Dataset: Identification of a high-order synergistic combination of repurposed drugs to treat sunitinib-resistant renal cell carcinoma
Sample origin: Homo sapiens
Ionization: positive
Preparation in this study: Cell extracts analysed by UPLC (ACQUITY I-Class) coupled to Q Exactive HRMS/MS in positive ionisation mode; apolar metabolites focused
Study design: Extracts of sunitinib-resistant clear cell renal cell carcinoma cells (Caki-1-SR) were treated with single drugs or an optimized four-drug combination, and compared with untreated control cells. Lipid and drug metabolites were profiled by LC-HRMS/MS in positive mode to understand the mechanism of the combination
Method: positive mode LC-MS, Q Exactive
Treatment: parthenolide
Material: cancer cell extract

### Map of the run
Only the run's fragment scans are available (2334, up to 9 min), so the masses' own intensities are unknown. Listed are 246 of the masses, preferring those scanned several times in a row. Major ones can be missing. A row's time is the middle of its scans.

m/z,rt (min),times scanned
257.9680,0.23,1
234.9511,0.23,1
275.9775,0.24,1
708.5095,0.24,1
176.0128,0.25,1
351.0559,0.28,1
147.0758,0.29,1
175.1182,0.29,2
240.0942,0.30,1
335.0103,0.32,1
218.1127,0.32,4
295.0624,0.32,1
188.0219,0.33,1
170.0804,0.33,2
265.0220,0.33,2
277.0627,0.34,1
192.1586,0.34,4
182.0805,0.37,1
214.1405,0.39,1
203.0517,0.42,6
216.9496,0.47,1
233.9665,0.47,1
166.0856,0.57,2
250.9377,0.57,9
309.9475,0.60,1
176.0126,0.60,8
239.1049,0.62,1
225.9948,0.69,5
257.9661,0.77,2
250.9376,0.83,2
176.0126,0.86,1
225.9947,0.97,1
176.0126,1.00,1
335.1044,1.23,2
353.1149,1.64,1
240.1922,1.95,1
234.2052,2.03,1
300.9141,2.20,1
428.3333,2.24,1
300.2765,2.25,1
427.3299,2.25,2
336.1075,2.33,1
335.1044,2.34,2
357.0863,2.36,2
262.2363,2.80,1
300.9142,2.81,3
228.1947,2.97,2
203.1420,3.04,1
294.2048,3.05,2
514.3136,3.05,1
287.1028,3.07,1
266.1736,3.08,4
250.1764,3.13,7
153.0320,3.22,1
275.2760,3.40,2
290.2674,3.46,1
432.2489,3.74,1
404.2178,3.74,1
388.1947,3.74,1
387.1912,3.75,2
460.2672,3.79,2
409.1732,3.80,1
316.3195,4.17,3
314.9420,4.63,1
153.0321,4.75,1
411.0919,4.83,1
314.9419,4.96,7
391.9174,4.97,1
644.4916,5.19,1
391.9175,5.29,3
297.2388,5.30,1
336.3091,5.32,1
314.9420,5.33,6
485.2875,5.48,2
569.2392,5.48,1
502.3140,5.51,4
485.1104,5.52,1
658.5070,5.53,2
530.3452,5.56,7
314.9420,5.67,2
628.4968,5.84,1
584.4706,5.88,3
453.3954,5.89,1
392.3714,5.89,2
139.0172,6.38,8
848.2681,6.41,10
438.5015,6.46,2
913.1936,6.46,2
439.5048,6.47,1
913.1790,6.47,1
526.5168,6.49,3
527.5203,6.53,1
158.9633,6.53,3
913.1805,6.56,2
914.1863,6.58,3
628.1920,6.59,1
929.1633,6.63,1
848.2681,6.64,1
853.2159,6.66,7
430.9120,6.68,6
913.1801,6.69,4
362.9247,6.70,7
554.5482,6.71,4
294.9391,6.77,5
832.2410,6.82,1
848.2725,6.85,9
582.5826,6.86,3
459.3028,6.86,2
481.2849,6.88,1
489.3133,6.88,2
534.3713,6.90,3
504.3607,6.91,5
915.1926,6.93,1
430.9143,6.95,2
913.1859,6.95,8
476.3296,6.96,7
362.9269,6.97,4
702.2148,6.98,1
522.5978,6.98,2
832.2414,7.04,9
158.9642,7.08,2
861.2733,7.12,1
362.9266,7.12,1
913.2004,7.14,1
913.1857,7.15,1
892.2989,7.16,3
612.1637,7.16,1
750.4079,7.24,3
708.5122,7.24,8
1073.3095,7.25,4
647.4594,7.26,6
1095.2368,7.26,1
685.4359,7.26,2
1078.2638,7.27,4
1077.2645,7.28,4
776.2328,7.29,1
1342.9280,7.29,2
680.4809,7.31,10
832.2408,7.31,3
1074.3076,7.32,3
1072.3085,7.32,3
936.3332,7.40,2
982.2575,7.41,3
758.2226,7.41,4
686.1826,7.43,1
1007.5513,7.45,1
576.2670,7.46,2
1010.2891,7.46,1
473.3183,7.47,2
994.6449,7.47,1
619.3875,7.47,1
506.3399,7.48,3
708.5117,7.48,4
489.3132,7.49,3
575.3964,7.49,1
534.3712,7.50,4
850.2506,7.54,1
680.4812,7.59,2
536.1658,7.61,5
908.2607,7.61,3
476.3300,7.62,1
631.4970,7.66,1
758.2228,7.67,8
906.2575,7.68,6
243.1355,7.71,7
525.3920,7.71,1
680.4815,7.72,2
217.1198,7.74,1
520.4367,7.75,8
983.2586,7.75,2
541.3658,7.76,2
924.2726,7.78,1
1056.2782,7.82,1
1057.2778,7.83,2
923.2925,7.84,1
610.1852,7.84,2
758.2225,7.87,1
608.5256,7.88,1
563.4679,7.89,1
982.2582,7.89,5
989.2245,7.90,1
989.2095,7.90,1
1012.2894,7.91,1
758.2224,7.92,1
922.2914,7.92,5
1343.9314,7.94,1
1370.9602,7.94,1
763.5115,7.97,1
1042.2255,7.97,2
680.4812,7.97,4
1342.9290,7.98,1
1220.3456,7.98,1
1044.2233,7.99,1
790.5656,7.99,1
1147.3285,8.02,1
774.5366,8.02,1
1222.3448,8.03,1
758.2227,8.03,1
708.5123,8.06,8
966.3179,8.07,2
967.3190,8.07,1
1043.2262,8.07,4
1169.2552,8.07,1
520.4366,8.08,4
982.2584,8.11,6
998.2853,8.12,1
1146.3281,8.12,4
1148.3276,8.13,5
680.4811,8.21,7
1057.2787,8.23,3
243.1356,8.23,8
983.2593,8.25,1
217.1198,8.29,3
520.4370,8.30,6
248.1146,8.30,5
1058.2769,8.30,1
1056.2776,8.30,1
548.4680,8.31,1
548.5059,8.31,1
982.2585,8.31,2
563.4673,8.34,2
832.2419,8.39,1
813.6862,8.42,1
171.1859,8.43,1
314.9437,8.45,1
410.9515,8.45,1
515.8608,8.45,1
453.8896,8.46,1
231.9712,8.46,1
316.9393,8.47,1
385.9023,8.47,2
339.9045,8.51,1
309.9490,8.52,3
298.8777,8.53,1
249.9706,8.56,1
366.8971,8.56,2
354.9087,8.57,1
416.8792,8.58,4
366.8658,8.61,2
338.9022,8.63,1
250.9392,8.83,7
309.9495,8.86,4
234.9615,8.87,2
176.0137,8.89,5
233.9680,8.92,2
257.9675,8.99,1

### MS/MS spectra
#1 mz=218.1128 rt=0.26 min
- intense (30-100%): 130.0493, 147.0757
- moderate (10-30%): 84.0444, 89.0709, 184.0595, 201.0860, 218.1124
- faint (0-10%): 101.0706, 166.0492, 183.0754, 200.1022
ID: Putatively Alanyl-l-glutamine (C8H15N3O4, [M+H]+): CC(N)C(=O)NC(CCC(N)=O)C(=O)O.
Peak assignments:
218.1124 = C8H16N3O4+ precursor
201.0860 = C8H13N2O4+
183.0754 = C8H11N2O3+
147.0757 = C5H11N2O3+
130.0493 = C5H8NO3+ (*C(CCC(N)=O)C(=O)O)
101.0706 = C4H9N2O+
89.0709 = C3H9N2O+
84.0444 = C4H6NO+

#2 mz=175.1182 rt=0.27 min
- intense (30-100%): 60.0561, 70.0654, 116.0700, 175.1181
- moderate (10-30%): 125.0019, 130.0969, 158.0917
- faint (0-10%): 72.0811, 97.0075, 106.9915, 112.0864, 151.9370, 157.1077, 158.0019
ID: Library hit: Arginine; C6H14N4O2; [M+H]+; N=C(N)NCCCC(N)C(=O)O.
Peak assignments:
175.1181 = C6H15N4O2+ precursor
158.0917 = C6H12N3O2+
157.1077 = C6H13N4O+
130.0969 = C5H12N3O+
116.0700 = C5H10NO2+ (*CCCC(N)C(=O)O)
112.0864 = C5H10N3+
72.0811 = C4H10N+
70.0654 = C4H8N+

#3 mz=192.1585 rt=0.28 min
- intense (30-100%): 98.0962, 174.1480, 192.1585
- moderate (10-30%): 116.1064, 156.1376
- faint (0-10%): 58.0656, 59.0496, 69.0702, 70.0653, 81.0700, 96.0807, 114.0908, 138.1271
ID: Level 2: Triisopropanolamine | C9H21NO3 | [M+H]+ | CC(O)CN(CC(C)O)CC(C)O.
Peak assignments:
192.1585 = C9H22NO3+ precursor
174.1480 = C9H20NO2+
156.1376 = C9H18NO+
138.1271 = C9H16N+
116.1064 = C6H14NO+
114.0908 = C6H12NO+
98.0962 = C6H12N+
96.0807 = C6H10N+
81.0700 = C6H9+
59.0496 = C3H7O+

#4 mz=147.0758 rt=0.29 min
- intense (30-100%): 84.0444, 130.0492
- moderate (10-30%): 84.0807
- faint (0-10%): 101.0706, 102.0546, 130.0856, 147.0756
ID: [M+H]+ of Glutamine (C5H10N2O3); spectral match. N=C(O)CCC(N)C(=O)O.
Peak assignments:
147.0756 = C5H11N2O3+ precursor
130.0492 = C5H8NO3+
102.0546 = C4H8NO2+
101.0706 = C4H9N2O+
84.0444 = C4H6NO+

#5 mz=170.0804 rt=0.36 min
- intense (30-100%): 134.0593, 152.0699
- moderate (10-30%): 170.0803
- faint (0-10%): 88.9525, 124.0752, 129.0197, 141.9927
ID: Likely pyridoxine, Cc1ncc(CO)c(CO)c1O (C8H11NO3, [M+H]+).
Peak assignments:
170.0803 = C8H12NO3+ precursor
152.0699 = C8H10NO2+
134.0593 = C8H8NO+
Chance of each structure for C8H11NO3 [M+H]+:
pyridoxine, Cc1ncc(CO)c(CO)c1O: 89%
other: 11%

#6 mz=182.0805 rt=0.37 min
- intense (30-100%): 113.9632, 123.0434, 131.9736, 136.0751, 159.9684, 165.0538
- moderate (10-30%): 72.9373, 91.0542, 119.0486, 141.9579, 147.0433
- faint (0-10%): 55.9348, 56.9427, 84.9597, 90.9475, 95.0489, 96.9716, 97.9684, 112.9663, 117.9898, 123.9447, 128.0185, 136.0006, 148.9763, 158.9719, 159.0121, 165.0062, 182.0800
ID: C9H11NO3, seen as [M+H]+; assigned to Tyrosine, NC(Cc1ccc(O)cc1)C(=O)O. Class: Carboxylic acids and derivatives.
Peak assignments:
182.0800 = C9H12NO3+ precursor
165.0538 = C9H9O3+
147.0433 = C9H7O2+
136.0751 = C8H10NO+ tyrosine immonium
123.0434 = C7H7O2+
119.0486 = C8H7O+
91.0542 = C7H7+ benzyl/tropylium
Chance of each structure for C9H11NO3 [M+H]+:
Tyrosine, NC(Cc1ccc(O)cc1)C(=O)O: 93%
other: 7%

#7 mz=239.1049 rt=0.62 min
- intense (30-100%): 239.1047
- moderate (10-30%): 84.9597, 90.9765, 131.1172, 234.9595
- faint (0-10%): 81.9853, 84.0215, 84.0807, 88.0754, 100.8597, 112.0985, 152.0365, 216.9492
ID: Likely 4-(2-Hydroxyethyl)-1-piperazineethanesulfonic acid, O=S(=O)(O)CCN1CCN(CCO)CC1 (C8H18N2O4S, [M+H]+).

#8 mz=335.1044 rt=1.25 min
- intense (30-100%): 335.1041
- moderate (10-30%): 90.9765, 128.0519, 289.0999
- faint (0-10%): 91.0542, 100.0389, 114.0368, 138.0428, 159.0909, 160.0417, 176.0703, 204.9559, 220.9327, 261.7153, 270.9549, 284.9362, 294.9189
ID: [M+H]+ of C16H18N2O4S; a weak lead is Penicillin G, CC1(C)SC2C(NC(=O)Cc3ccccc3)C(=O)N2C1C(=O)O or something close to it.
Peak assignments:
335.1041 = C16H19N2O4S+ precursor
289.0999 = C15H17N2O2S+
176.0703 = C10H10NO2+
160.0417 = C6H10NO2S+
159.0909 = C10H11N2+
128.0519 = C6H10NS+
114.0368 = C5H8NS+
100.0389 = C4H6NO2+
91.0542 = C7H7+

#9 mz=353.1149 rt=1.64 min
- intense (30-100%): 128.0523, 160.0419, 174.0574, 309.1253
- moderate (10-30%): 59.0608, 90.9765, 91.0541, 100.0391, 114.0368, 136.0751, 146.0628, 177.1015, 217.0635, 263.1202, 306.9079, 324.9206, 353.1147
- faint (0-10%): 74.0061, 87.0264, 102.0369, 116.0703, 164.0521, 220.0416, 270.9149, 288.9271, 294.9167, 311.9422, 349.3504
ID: Tentatively Benzylpenicilloic acid, CC1(C)SC(C(NC(=O)Cc2ccccc2)C(=O)O)NC1C(=O)O (C16H20N2O5S, [M+H]+). Class: Carboxylic acids and derivatives.
Peak assignments:
353.1147 = C16H21N2O5S+ precursor
309.1253 = C15H21N2O3S+
263.1202 = C14H19N2OS+
220.0416 = C11H10NO2S+
217.0635 = C8H13N2O3S+
177.1015 = C10H13N2O+
174.0574 = C7H12NO2S+
164.0521 = C9H10NS+
160.0419 = C6H10NO2S+
146.0628 = C6H12NOS+
136.0751 = C8H10NO+
128.0523 = C6H10NS+
116.0703 = C5H10NO2+
114.0368 = C5H8NS+
102.0369 = C4H8NS+
100.0391 = C4H6NO2+
91.0541 = C7H7+
87.0264 = C4H7S+
74.0061 = C2H4NS+
59.0608 = C2H7N2+
Chance of each structure for C16H20N2O5S [M+H]+:
Benzylpenicilloic acid, CC1(C)SC(C(NC(=O)Cc2ccccc2)C(=O)O)NC1C(=O)O: 59%
CC1(C)C(C(=O)O)N2C(=O)C(NC(=O)Cc3ccccc3)C2[SH]1O: 7%
other: 34%

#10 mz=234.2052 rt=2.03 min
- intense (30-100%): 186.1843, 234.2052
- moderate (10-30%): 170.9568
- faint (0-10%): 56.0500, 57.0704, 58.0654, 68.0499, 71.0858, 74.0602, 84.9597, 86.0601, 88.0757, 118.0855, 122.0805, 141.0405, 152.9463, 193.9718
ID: Tentatively N,N-bis(2-hydroxyethyl)octan-1-amine oxide, CCCCCCCC[N+]([O-])(CCO)CCO (C12H27NO3, [M+H]+).
Peak assignments:
234.2052 = C12H28NO3+ precursor
186.1843 = C11H24NO+
122.0805 = C4H12NO3+
118.0855 = C5H12NO2+
88.0757 = C4H10NO+
74.0602 = C3H8NO+
71.0858 = C5H11+
58.0654 = C3H8N+
57.0704 = C4H9+
56.0500 = C3H6N+
Chance of each structure for C12H27NO3 [M+H]+:
N,N-bis(2-hydroxyethyl)octan-1-amine oxide, CCCCCCCC[N+]([O-])(CCO)CCO: 51%
CCCCC(CC)C[N+]([O-])(CCO)CCO (in silico): 3%
other: 46%

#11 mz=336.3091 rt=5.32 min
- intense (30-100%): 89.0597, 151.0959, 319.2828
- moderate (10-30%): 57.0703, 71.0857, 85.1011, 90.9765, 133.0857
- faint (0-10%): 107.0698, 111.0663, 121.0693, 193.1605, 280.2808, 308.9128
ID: [M+NH4]+ of C18H38O4; probably Triethylene Glycol Monododecyl Ether, CCCCCCCCCCCCOCCOCCOCCO or a near isomer. Class: Organooxygen compounds.
Peak assignments:
319.2828 = C18H39O4+
151.0959 = C6H15O4+
107.0698 = C4H11O3+
85.1011 = C6H13+
71.0857 = C5H11+
57.0703 = C4H9+

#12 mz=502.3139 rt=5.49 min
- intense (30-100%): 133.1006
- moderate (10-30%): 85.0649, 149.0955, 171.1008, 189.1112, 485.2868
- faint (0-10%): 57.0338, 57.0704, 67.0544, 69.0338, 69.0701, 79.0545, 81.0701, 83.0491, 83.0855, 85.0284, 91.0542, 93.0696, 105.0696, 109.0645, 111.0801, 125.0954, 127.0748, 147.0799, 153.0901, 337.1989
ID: Level 3: C29H40O6 | [M+NH4]+ | CCCc1ccc(C2OC(C(O)CO)C3OC(c4ccc(CCC)cc4)OC(CCC)C3O2)cc1 or isomer.
Peak assignments:
485.2868 = C29H41O6+
189.1112 = C9H17O4+
171.1008 = C9H15O3+
153.0901 = C9H13O2+
149.0955 = C10H13O+
147.0799 = C10H11O+
133.1006 = C10H13+
109.0645 = C7H9O+
105.0696 = C8H9+
91.0542 = C7H7+
85.0649 = C5H9O+
79.0545 = C6H7+

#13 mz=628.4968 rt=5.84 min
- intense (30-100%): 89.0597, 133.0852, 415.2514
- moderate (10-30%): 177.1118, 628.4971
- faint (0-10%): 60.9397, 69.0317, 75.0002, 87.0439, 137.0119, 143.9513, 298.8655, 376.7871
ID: [M+NH4]+ of C32H66O10; a weak lead is CCCCCCCCCCCCCCOCCOCCOCCOCCOCCOCCOCCOCCOCCO or something close to it.
Peak assignments:
628.4971 = C32H70NO10+ precursor
415.2514 = C18H39O10+
177.1118 = C8H17O4+
133.0852 = C6H13O3+
89.0597 = C4H9O2+
87.0439 = C4H7O2+
69.0317 = C4H5O+

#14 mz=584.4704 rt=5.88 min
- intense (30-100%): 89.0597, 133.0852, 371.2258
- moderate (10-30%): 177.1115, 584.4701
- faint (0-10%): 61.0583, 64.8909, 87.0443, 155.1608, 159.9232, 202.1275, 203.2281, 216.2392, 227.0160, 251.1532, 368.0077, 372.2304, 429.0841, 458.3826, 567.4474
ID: [M+NH4]+ of C30H62O9; a weak lead is CCCCCCCCCCCCCCOCCOCCOCCOCCOCCOCCOCCOCCO or something close to it.
Peak assignments:
584.4701 = C30H66NO9+ precursor
567.4474 = C30H63O9+
371.2258 = C16H35O9+
177.1115 = C8H17O4+
133.0852 = C6H13O3+
89.0597 = C4H9O2+
87.0443 = C4H7O2+

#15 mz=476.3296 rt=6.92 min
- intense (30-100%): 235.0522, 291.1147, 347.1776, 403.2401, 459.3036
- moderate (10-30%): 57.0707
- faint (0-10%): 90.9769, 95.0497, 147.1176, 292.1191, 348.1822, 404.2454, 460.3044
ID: Tentatively bis(2,4-ditert-butylphenyl) hydrogen phosphite, CC(C)(C)c1ccc(OP(O)Oc2ccc(C(C)(C)C)cc2C(C)(C)C)c(C(C)(C)C)c1 (C28H43O3P, [M+NH4]+).
Peak assignments:
459.3036 = C28H44O3P+
403.2401 = C24H36O3P+
347.1776 = C20H28O3P+
291.1147 = C16H20O3P+
57.0707 = C4H9+
Chance of each structure for C28H43O3P [M+NH4]+:
bis(2,4-ditert-butylphenyl) hydrogen phosphite, CC(C)(C)c1ccc(OP(O)Oc2ccc(C(C)(C)C)cc2C(C)(C)C)c(C(C)(C)C)c1: 58%
other: 42%

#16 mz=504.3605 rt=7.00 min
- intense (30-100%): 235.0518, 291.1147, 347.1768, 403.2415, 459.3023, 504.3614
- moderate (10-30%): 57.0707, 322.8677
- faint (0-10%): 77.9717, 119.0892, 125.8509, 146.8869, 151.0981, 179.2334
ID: Tentatively bis(2,4-ditert-butylphenyl) ethyl phosphite, CCOP(Oc1ccc(C(C)(C)C)cc1C(C)(C)C)Oc1ccc(C(C)(C)C)cc1C(C)(C)C (C30H47O3P, [M+NH4]+).
Peak assignments:
504.3614 = C30H51NO3P+ precursor
459.3023 = C28H44O3P+
403.2415 = C24H36O3P+
347.1768 = C20H28O3P+
291.1147 = C16H20O3P+
57.0707 = C4H9+
Chance of each structure for C30H47O3P [M+NH4]+:
bis(2,4-ditert-butylphenyl) ethyl phosphite, CCOP(Oc1ccc(C(C)(C)C)cc1C(C)(C)C)Oc1ccc(C(C)(C)C)cc1C(C)(C)C: 61%
other: 39%

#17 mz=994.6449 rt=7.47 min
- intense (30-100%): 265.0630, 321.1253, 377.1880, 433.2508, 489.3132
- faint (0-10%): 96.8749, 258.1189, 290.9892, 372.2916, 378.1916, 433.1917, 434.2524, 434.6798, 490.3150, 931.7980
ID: Tentatively bis(2,4-ditert-butylphenyl) methyl phosphate, COP(=O)(Oc1ccc(C(C)(C)C)cc1C(C)(C)C)Oc1ccc(C(C)(C)C)cc1C(C)(C)C (C29H45O4P, [2M+NH4]+). This ion alone may not settle the call.

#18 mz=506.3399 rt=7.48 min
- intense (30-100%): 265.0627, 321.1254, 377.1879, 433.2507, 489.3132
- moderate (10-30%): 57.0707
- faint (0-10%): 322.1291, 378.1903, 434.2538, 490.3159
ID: Elutes with scan 17, and the two masses fit one molecule, C29H45O4P, as [2M+NH4]+ there and [M+NH4]+ here. Tentatively bis(2,4-ditert-butylphenyl) methyl phosphate, COP(=O)(Oc1ccc(C(C)(C)C)cc1C(C)(C)C)Oc1ccc(C(C)(C)C)cc1C(C)(C)C (C29H45O4P, [M+NH4]+).
Peak assignments:
489.3132 = C29H46O4P+
433.2507 = C25H38O4P+
377.1879 = C21H30O4P+
321.1254 = C17H22O4P+
57.0707 = C4H9+
Chance of each structure for C29H45O4P [M+NH4]+:
bis(2,4-ditert-butylphenyl) methyl phosphate, COP(=O)(Oc1ccc(C(C)(C)C)cc1C(C)(C)C)Oc1ccc(C(C)(C)C)cc1C(C)(C)C: 64%
other: 36%

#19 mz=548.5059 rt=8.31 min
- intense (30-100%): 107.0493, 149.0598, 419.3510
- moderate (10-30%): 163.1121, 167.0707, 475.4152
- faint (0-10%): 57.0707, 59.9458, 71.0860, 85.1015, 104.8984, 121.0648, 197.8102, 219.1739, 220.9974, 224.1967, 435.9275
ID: [M+NH4]+ of C35H62O3; probably Irganox 1076, CCCCCCCCCCCCCCCCCCOC(=O)CCc1cc(C(C)(C)C)c(O)c(C(C)(C)C)c1 or a near isomer.
Peak assignments:
475.4152 = C31H55O3+
419.3510 = C27H47O3+
219.1739 = C15H23O+
167.0707 = C9H11O3+
163.1121 = C11H15O+
149.0598 = C9H9O2+
121.0648 = C8H9O+
107.0493 = C7H7O+
71.0860 = C5H11+
57.0707 = C4H9+

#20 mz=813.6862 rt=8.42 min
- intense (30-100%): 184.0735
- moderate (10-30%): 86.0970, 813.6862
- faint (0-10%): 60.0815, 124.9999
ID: Level 3: SM 42:2;O2 | C47H93N2O6P | [M+H]+. Only the total of carbons and double bonds is known.
Peak assignments:
813.6862 = C47H94N2O6P+ precursor
124.9999 = C2H6O4P+
86.0970 = C5H12N+

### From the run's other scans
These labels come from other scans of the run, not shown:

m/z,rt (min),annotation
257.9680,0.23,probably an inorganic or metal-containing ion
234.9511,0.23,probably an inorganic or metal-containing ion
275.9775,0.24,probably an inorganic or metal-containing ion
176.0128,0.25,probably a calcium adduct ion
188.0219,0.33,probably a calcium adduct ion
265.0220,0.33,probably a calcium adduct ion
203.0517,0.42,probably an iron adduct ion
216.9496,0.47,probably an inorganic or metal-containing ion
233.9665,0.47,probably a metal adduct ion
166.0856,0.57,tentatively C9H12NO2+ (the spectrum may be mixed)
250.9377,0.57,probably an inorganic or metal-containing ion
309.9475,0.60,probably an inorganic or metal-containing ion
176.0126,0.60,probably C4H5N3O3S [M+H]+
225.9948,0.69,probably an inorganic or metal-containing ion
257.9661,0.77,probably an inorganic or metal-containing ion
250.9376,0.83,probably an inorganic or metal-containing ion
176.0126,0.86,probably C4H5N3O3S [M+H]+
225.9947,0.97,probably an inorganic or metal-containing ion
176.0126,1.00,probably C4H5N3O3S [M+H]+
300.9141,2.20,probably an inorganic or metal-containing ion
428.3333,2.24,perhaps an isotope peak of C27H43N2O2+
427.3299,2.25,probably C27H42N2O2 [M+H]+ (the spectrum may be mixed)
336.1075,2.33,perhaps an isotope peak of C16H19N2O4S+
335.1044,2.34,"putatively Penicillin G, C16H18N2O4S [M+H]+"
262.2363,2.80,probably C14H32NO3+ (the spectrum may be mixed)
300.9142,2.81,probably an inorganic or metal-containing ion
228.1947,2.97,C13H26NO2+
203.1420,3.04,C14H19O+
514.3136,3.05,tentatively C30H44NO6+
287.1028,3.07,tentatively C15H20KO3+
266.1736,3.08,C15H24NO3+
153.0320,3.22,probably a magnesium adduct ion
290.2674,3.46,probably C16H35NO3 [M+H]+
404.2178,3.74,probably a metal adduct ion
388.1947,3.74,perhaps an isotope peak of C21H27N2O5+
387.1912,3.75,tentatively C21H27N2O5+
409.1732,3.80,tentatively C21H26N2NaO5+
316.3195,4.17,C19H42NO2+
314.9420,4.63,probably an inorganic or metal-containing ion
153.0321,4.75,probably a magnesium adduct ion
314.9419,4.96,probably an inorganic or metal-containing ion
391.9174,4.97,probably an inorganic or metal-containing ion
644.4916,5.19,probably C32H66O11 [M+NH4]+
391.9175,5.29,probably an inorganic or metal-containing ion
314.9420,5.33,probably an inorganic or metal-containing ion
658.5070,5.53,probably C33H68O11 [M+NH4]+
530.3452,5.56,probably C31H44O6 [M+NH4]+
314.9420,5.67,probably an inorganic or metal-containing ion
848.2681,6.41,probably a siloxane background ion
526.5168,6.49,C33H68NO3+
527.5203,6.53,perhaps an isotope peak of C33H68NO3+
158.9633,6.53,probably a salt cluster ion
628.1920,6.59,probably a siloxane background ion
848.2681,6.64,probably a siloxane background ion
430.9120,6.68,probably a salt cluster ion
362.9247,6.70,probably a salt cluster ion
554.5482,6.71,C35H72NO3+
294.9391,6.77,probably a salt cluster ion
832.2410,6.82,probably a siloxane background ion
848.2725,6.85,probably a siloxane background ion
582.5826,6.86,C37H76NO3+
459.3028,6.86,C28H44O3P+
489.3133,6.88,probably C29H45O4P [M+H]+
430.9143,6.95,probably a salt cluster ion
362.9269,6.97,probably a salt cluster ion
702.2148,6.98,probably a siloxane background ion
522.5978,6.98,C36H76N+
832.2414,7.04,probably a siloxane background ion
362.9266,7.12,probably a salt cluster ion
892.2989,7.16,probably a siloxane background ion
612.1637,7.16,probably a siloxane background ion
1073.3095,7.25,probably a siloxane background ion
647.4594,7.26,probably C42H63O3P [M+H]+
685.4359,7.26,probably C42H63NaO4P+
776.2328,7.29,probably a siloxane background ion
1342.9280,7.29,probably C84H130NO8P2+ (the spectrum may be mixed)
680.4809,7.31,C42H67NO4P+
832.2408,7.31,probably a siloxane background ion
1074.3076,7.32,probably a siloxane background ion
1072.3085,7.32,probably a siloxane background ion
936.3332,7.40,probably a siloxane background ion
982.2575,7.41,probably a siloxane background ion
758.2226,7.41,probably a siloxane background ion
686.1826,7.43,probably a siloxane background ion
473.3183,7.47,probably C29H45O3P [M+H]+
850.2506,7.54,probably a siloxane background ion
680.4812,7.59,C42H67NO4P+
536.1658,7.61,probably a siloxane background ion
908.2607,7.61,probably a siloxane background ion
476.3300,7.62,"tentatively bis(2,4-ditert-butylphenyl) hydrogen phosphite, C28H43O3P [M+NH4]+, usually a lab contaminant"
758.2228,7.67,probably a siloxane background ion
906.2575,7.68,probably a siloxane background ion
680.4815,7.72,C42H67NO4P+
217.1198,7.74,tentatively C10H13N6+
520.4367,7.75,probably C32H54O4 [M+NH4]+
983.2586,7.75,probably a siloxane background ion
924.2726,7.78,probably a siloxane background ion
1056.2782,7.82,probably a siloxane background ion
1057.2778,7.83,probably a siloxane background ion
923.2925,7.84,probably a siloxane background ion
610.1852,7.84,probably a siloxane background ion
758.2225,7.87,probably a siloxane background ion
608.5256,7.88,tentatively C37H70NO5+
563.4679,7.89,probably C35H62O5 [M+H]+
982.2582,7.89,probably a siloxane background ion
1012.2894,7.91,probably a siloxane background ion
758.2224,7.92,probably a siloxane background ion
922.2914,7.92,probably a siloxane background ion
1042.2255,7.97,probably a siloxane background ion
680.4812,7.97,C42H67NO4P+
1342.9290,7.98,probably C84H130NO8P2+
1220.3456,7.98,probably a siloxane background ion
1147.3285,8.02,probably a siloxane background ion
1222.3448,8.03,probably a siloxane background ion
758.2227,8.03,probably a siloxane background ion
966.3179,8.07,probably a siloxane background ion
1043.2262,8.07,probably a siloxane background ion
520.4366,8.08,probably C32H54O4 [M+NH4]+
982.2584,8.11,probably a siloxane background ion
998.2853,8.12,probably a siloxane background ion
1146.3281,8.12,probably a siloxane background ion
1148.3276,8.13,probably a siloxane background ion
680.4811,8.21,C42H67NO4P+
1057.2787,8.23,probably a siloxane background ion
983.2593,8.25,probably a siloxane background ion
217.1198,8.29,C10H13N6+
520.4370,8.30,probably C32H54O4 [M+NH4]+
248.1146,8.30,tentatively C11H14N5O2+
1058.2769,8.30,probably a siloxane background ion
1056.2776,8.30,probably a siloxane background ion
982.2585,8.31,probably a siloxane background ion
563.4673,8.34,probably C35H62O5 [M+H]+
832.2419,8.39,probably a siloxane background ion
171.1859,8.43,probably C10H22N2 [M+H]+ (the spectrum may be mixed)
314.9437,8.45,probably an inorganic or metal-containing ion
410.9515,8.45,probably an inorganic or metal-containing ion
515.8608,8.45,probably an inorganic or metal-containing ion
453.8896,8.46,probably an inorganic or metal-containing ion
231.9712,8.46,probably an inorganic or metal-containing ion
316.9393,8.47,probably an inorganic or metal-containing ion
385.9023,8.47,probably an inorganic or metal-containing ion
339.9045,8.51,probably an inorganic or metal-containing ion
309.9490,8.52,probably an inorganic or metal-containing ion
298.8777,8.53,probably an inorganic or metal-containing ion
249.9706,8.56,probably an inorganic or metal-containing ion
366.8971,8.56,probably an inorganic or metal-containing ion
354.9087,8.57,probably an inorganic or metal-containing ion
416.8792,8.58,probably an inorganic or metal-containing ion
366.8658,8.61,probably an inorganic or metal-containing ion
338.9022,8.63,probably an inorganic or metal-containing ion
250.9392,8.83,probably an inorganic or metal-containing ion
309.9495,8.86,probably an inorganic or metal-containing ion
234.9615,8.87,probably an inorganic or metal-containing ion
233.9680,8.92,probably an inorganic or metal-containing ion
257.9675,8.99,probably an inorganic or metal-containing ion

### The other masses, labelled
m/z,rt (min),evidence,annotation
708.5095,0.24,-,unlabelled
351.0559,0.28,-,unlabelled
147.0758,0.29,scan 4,"putatively Glutamine, C5H10N2O3 [M+H]+"
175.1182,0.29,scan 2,"putatively Arginine, C6H14N4O2 [M+H]+"
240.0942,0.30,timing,probably [M+Na]+ of the molecule that gives 218.1127 (putatively Alanyl-l-glutamine)
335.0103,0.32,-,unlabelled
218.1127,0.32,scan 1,"putatively Alanyl-l-glutamine, C8H15N3O4 [M+H]+"
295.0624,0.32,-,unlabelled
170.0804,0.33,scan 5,"likely pyridoxine, C8H11NO3 [M+H]+"
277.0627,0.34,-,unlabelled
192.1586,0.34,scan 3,"putatively Triisopropanolamine, C9H21NO3 [M+H]+, usually a lab contaminant"
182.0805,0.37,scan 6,"Tyrosine, C9H11NO3 [M+H]+"
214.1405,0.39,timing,"probably [M+Na]+ of the molecule that gives 192.1586 (putatively Triisopropanolamine), usually a lab contaminant"
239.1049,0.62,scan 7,"likely 4-(2-Hydroxyethyl)-1-piperazineethanesulfonic acid, C8H18N2O4S [M+H]+, usually a lab contaminant"
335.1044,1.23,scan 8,"tentatively Penicillin G or an isomer, C16H18N2O4S [M+H]+"
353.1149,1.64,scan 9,"tentatively Benzylpenicilloic acid, C16H20N2O5S [M+H]+"
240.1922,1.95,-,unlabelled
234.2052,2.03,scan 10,"tentatively N,N-bis(2-hydroxyethyl)octan-1-amine oxide, C12H27NO3 [M+H]+, usually a lab contaminant"
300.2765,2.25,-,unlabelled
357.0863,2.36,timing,probably [M+Na]+ of the molecule that gives 335.1044 (putatively Penicillin G)
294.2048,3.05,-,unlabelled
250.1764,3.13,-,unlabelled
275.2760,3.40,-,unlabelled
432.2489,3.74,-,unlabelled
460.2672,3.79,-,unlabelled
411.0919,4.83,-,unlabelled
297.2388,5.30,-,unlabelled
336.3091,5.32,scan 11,"likely Triethylene Glycol Monododecyl Ether or an isomer, C18H38O4 [M+NH4]+, usually a lab contaminant"
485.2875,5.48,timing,probably [M+H]+ of the molecule that gives 502.3140 (C29H40O6)
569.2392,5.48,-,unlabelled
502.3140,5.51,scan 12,"tentatively CCCc1ccc(C2OC(C(O)CO)C3OC(c4ccc(CCC)cc4)OC(CCC)C3O2)cc1 or an isomer, C29H40O6 [M+NH4]+"
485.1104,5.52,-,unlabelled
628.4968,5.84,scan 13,"tentatively CCCCCCCCCCCCCCOCCOCCOCCOCCOCCOCCOCCOCCOCCO or an isomer, C32H66O10 [M+NH4]+, usually a lab contaminant"
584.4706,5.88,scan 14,"tentatively CCCCCCCCCCCCCCOCCOCCOCCOCCOCCOCCOCCOCCO or an isomer, C30H62O9 [M+NH4]+, usually a lab contaminant"
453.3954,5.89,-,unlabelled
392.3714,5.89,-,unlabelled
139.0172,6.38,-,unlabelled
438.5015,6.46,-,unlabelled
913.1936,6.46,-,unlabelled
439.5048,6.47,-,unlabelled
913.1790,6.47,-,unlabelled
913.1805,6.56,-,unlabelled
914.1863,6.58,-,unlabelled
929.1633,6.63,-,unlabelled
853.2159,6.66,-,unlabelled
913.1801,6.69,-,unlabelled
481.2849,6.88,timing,"probably [M+Na]+ of the molecule that gives 476.3296 (C28H43O3P), usually a lab contaminant"
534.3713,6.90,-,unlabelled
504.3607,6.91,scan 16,"tentatively bis(2,4-ditert-butylphenyl) ethyl phosphite, C30H47O3P [M+NH4]+, usually a lab contaminant"
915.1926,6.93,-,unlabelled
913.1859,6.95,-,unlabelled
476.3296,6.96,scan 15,"tentatively bis(2,4-ditert-butylphenyl) hydrogen phosphite, C28H43O3P [M+NH4]+, usually a lab contaminant"
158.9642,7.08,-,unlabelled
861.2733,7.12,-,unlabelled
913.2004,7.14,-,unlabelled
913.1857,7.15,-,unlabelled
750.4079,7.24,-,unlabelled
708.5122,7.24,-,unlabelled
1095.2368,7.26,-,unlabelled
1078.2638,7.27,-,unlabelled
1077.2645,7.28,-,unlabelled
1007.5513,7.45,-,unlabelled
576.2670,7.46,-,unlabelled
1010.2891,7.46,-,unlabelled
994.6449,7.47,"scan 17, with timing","probably [2M+NH4]+ of the molecule that gives 506.3399 (tentatively bis(2,4-ditert-butylphenyl) methyl phosphate), usually a lab contaminant"
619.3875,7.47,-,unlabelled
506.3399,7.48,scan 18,"tentatively bis(2,4-ditert-butylphenyl) methyl phosphate, C29H45O4P [M+NH4]+, usually a lab contaminant"
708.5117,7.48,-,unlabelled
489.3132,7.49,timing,"probably [M+H]+ of the molecule that gives 506.3399 (tentatively bis(2,4-ditert-butylphenyl) methyl phosphate), usually a lab contaminant"
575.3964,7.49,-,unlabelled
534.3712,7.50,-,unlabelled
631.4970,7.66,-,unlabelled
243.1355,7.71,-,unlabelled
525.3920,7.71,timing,probably [M+Na]+ of the molecule that gives 520.4367 (C32H54O4)
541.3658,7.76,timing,probably [M+K]+ of the molecule that gives 520.4367 (C32H54O4)
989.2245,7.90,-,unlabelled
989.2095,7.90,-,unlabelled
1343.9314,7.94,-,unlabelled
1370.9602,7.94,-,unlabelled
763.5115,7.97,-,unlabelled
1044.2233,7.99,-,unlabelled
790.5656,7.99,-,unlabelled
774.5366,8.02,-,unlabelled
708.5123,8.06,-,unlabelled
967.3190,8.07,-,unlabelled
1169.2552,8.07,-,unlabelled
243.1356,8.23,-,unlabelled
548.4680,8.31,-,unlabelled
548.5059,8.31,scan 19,"likely Irganox 1076 or an isomer, C35H62O3 [M+NH4]+, usually a lab contaminant"
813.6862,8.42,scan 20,"SM 42:2;O2, C47H93N2O6P [M+H]+"
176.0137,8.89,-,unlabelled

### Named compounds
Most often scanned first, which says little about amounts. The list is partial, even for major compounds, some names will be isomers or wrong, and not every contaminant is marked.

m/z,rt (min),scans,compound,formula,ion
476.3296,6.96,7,"tentatively bis(2,4-ditert-butylphenyl) hydrogen phosphite, usually a lab contaminant",C28H43O3P,[M+NH4]+
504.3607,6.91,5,"tentatively bis(2,4-ditert-butylphenyl) ethyl phosphite, usually a lab contaminant",C30H47O3P,[M+NH4]+
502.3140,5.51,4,tentatively CCCc1ccc(C2OC(C(O)CO)C3OC(c4ccc(CCC)cc4)OC(CCC)C3O2)cc1 or an isomer,C29H40O6,[M+NH4]+
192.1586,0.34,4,"putatively Triisopropanolamine, usually a lab contaminant",C9H21NO3,[M+H]+
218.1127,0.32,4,putatively Alanyl-l-glutamine,C8H15N3O4,[M+H]+
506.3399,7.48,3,"tentatively bis(2,4-ditert-butylphenyl) methyl phosphate, usually a lab contaminant",C29H45O4P,[M+NH4]+
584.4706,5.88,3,"tentatively CCCCCCCCCCCCCCOCCOCCOCCOCCOCCOCCOCCOCCO or an isomer, usually a lab contaminant",C30H62O9,[M+NH4]+
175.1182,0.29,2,putatively Arginine,C6H14N4O2,[M+H]+
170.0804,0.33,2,likely pyridoxine,C8H11NO3,[M+H]+
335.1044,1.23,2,tentatively Penicillin G or an isomer,C16H18N2O4S,[M+H]+
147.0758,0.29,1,putatively Glutamine,C5H10N2O3,[M+H]+
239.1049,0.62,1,"likely 4-(2-Hydroxyethyl)-1-piperazineethanesulfonic acid, usually a lab contaminant",C8H18N2O4S,[M+H]+
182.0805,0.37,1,Tyrosine,C9H11NO3,[M+H]+
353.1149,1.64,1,tentatively Benzylpenicilloic acid,C16H20N2O5S,[M+H]+
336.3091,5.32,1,"likely Triethylene Glycol Monododecyl Ether or an isomer, usually a lab contaminant",C18H38O4,[M+NH4]+
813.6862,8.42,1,SM 42:2;O2,C47H93N2O6P,[M+H]+
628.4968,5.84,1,"tentatively CCCCCCCCCCCCCCOCCOCCOCCOCCOCCOCCOCCOCCOCCO or an isomer, usually a lab contaminant",C32H66O10,[M+NH4]+
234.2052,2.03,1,"tentatively N,N-bis(2-hydroxyethyl)octan-1-amine oxide, usually a lab contaminant",C12H27NO3,[M+H]+
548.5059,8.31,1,"likely Irganox 1076 or an isomer, usually a lab contaminant",C35H62O3,[M+NH4]+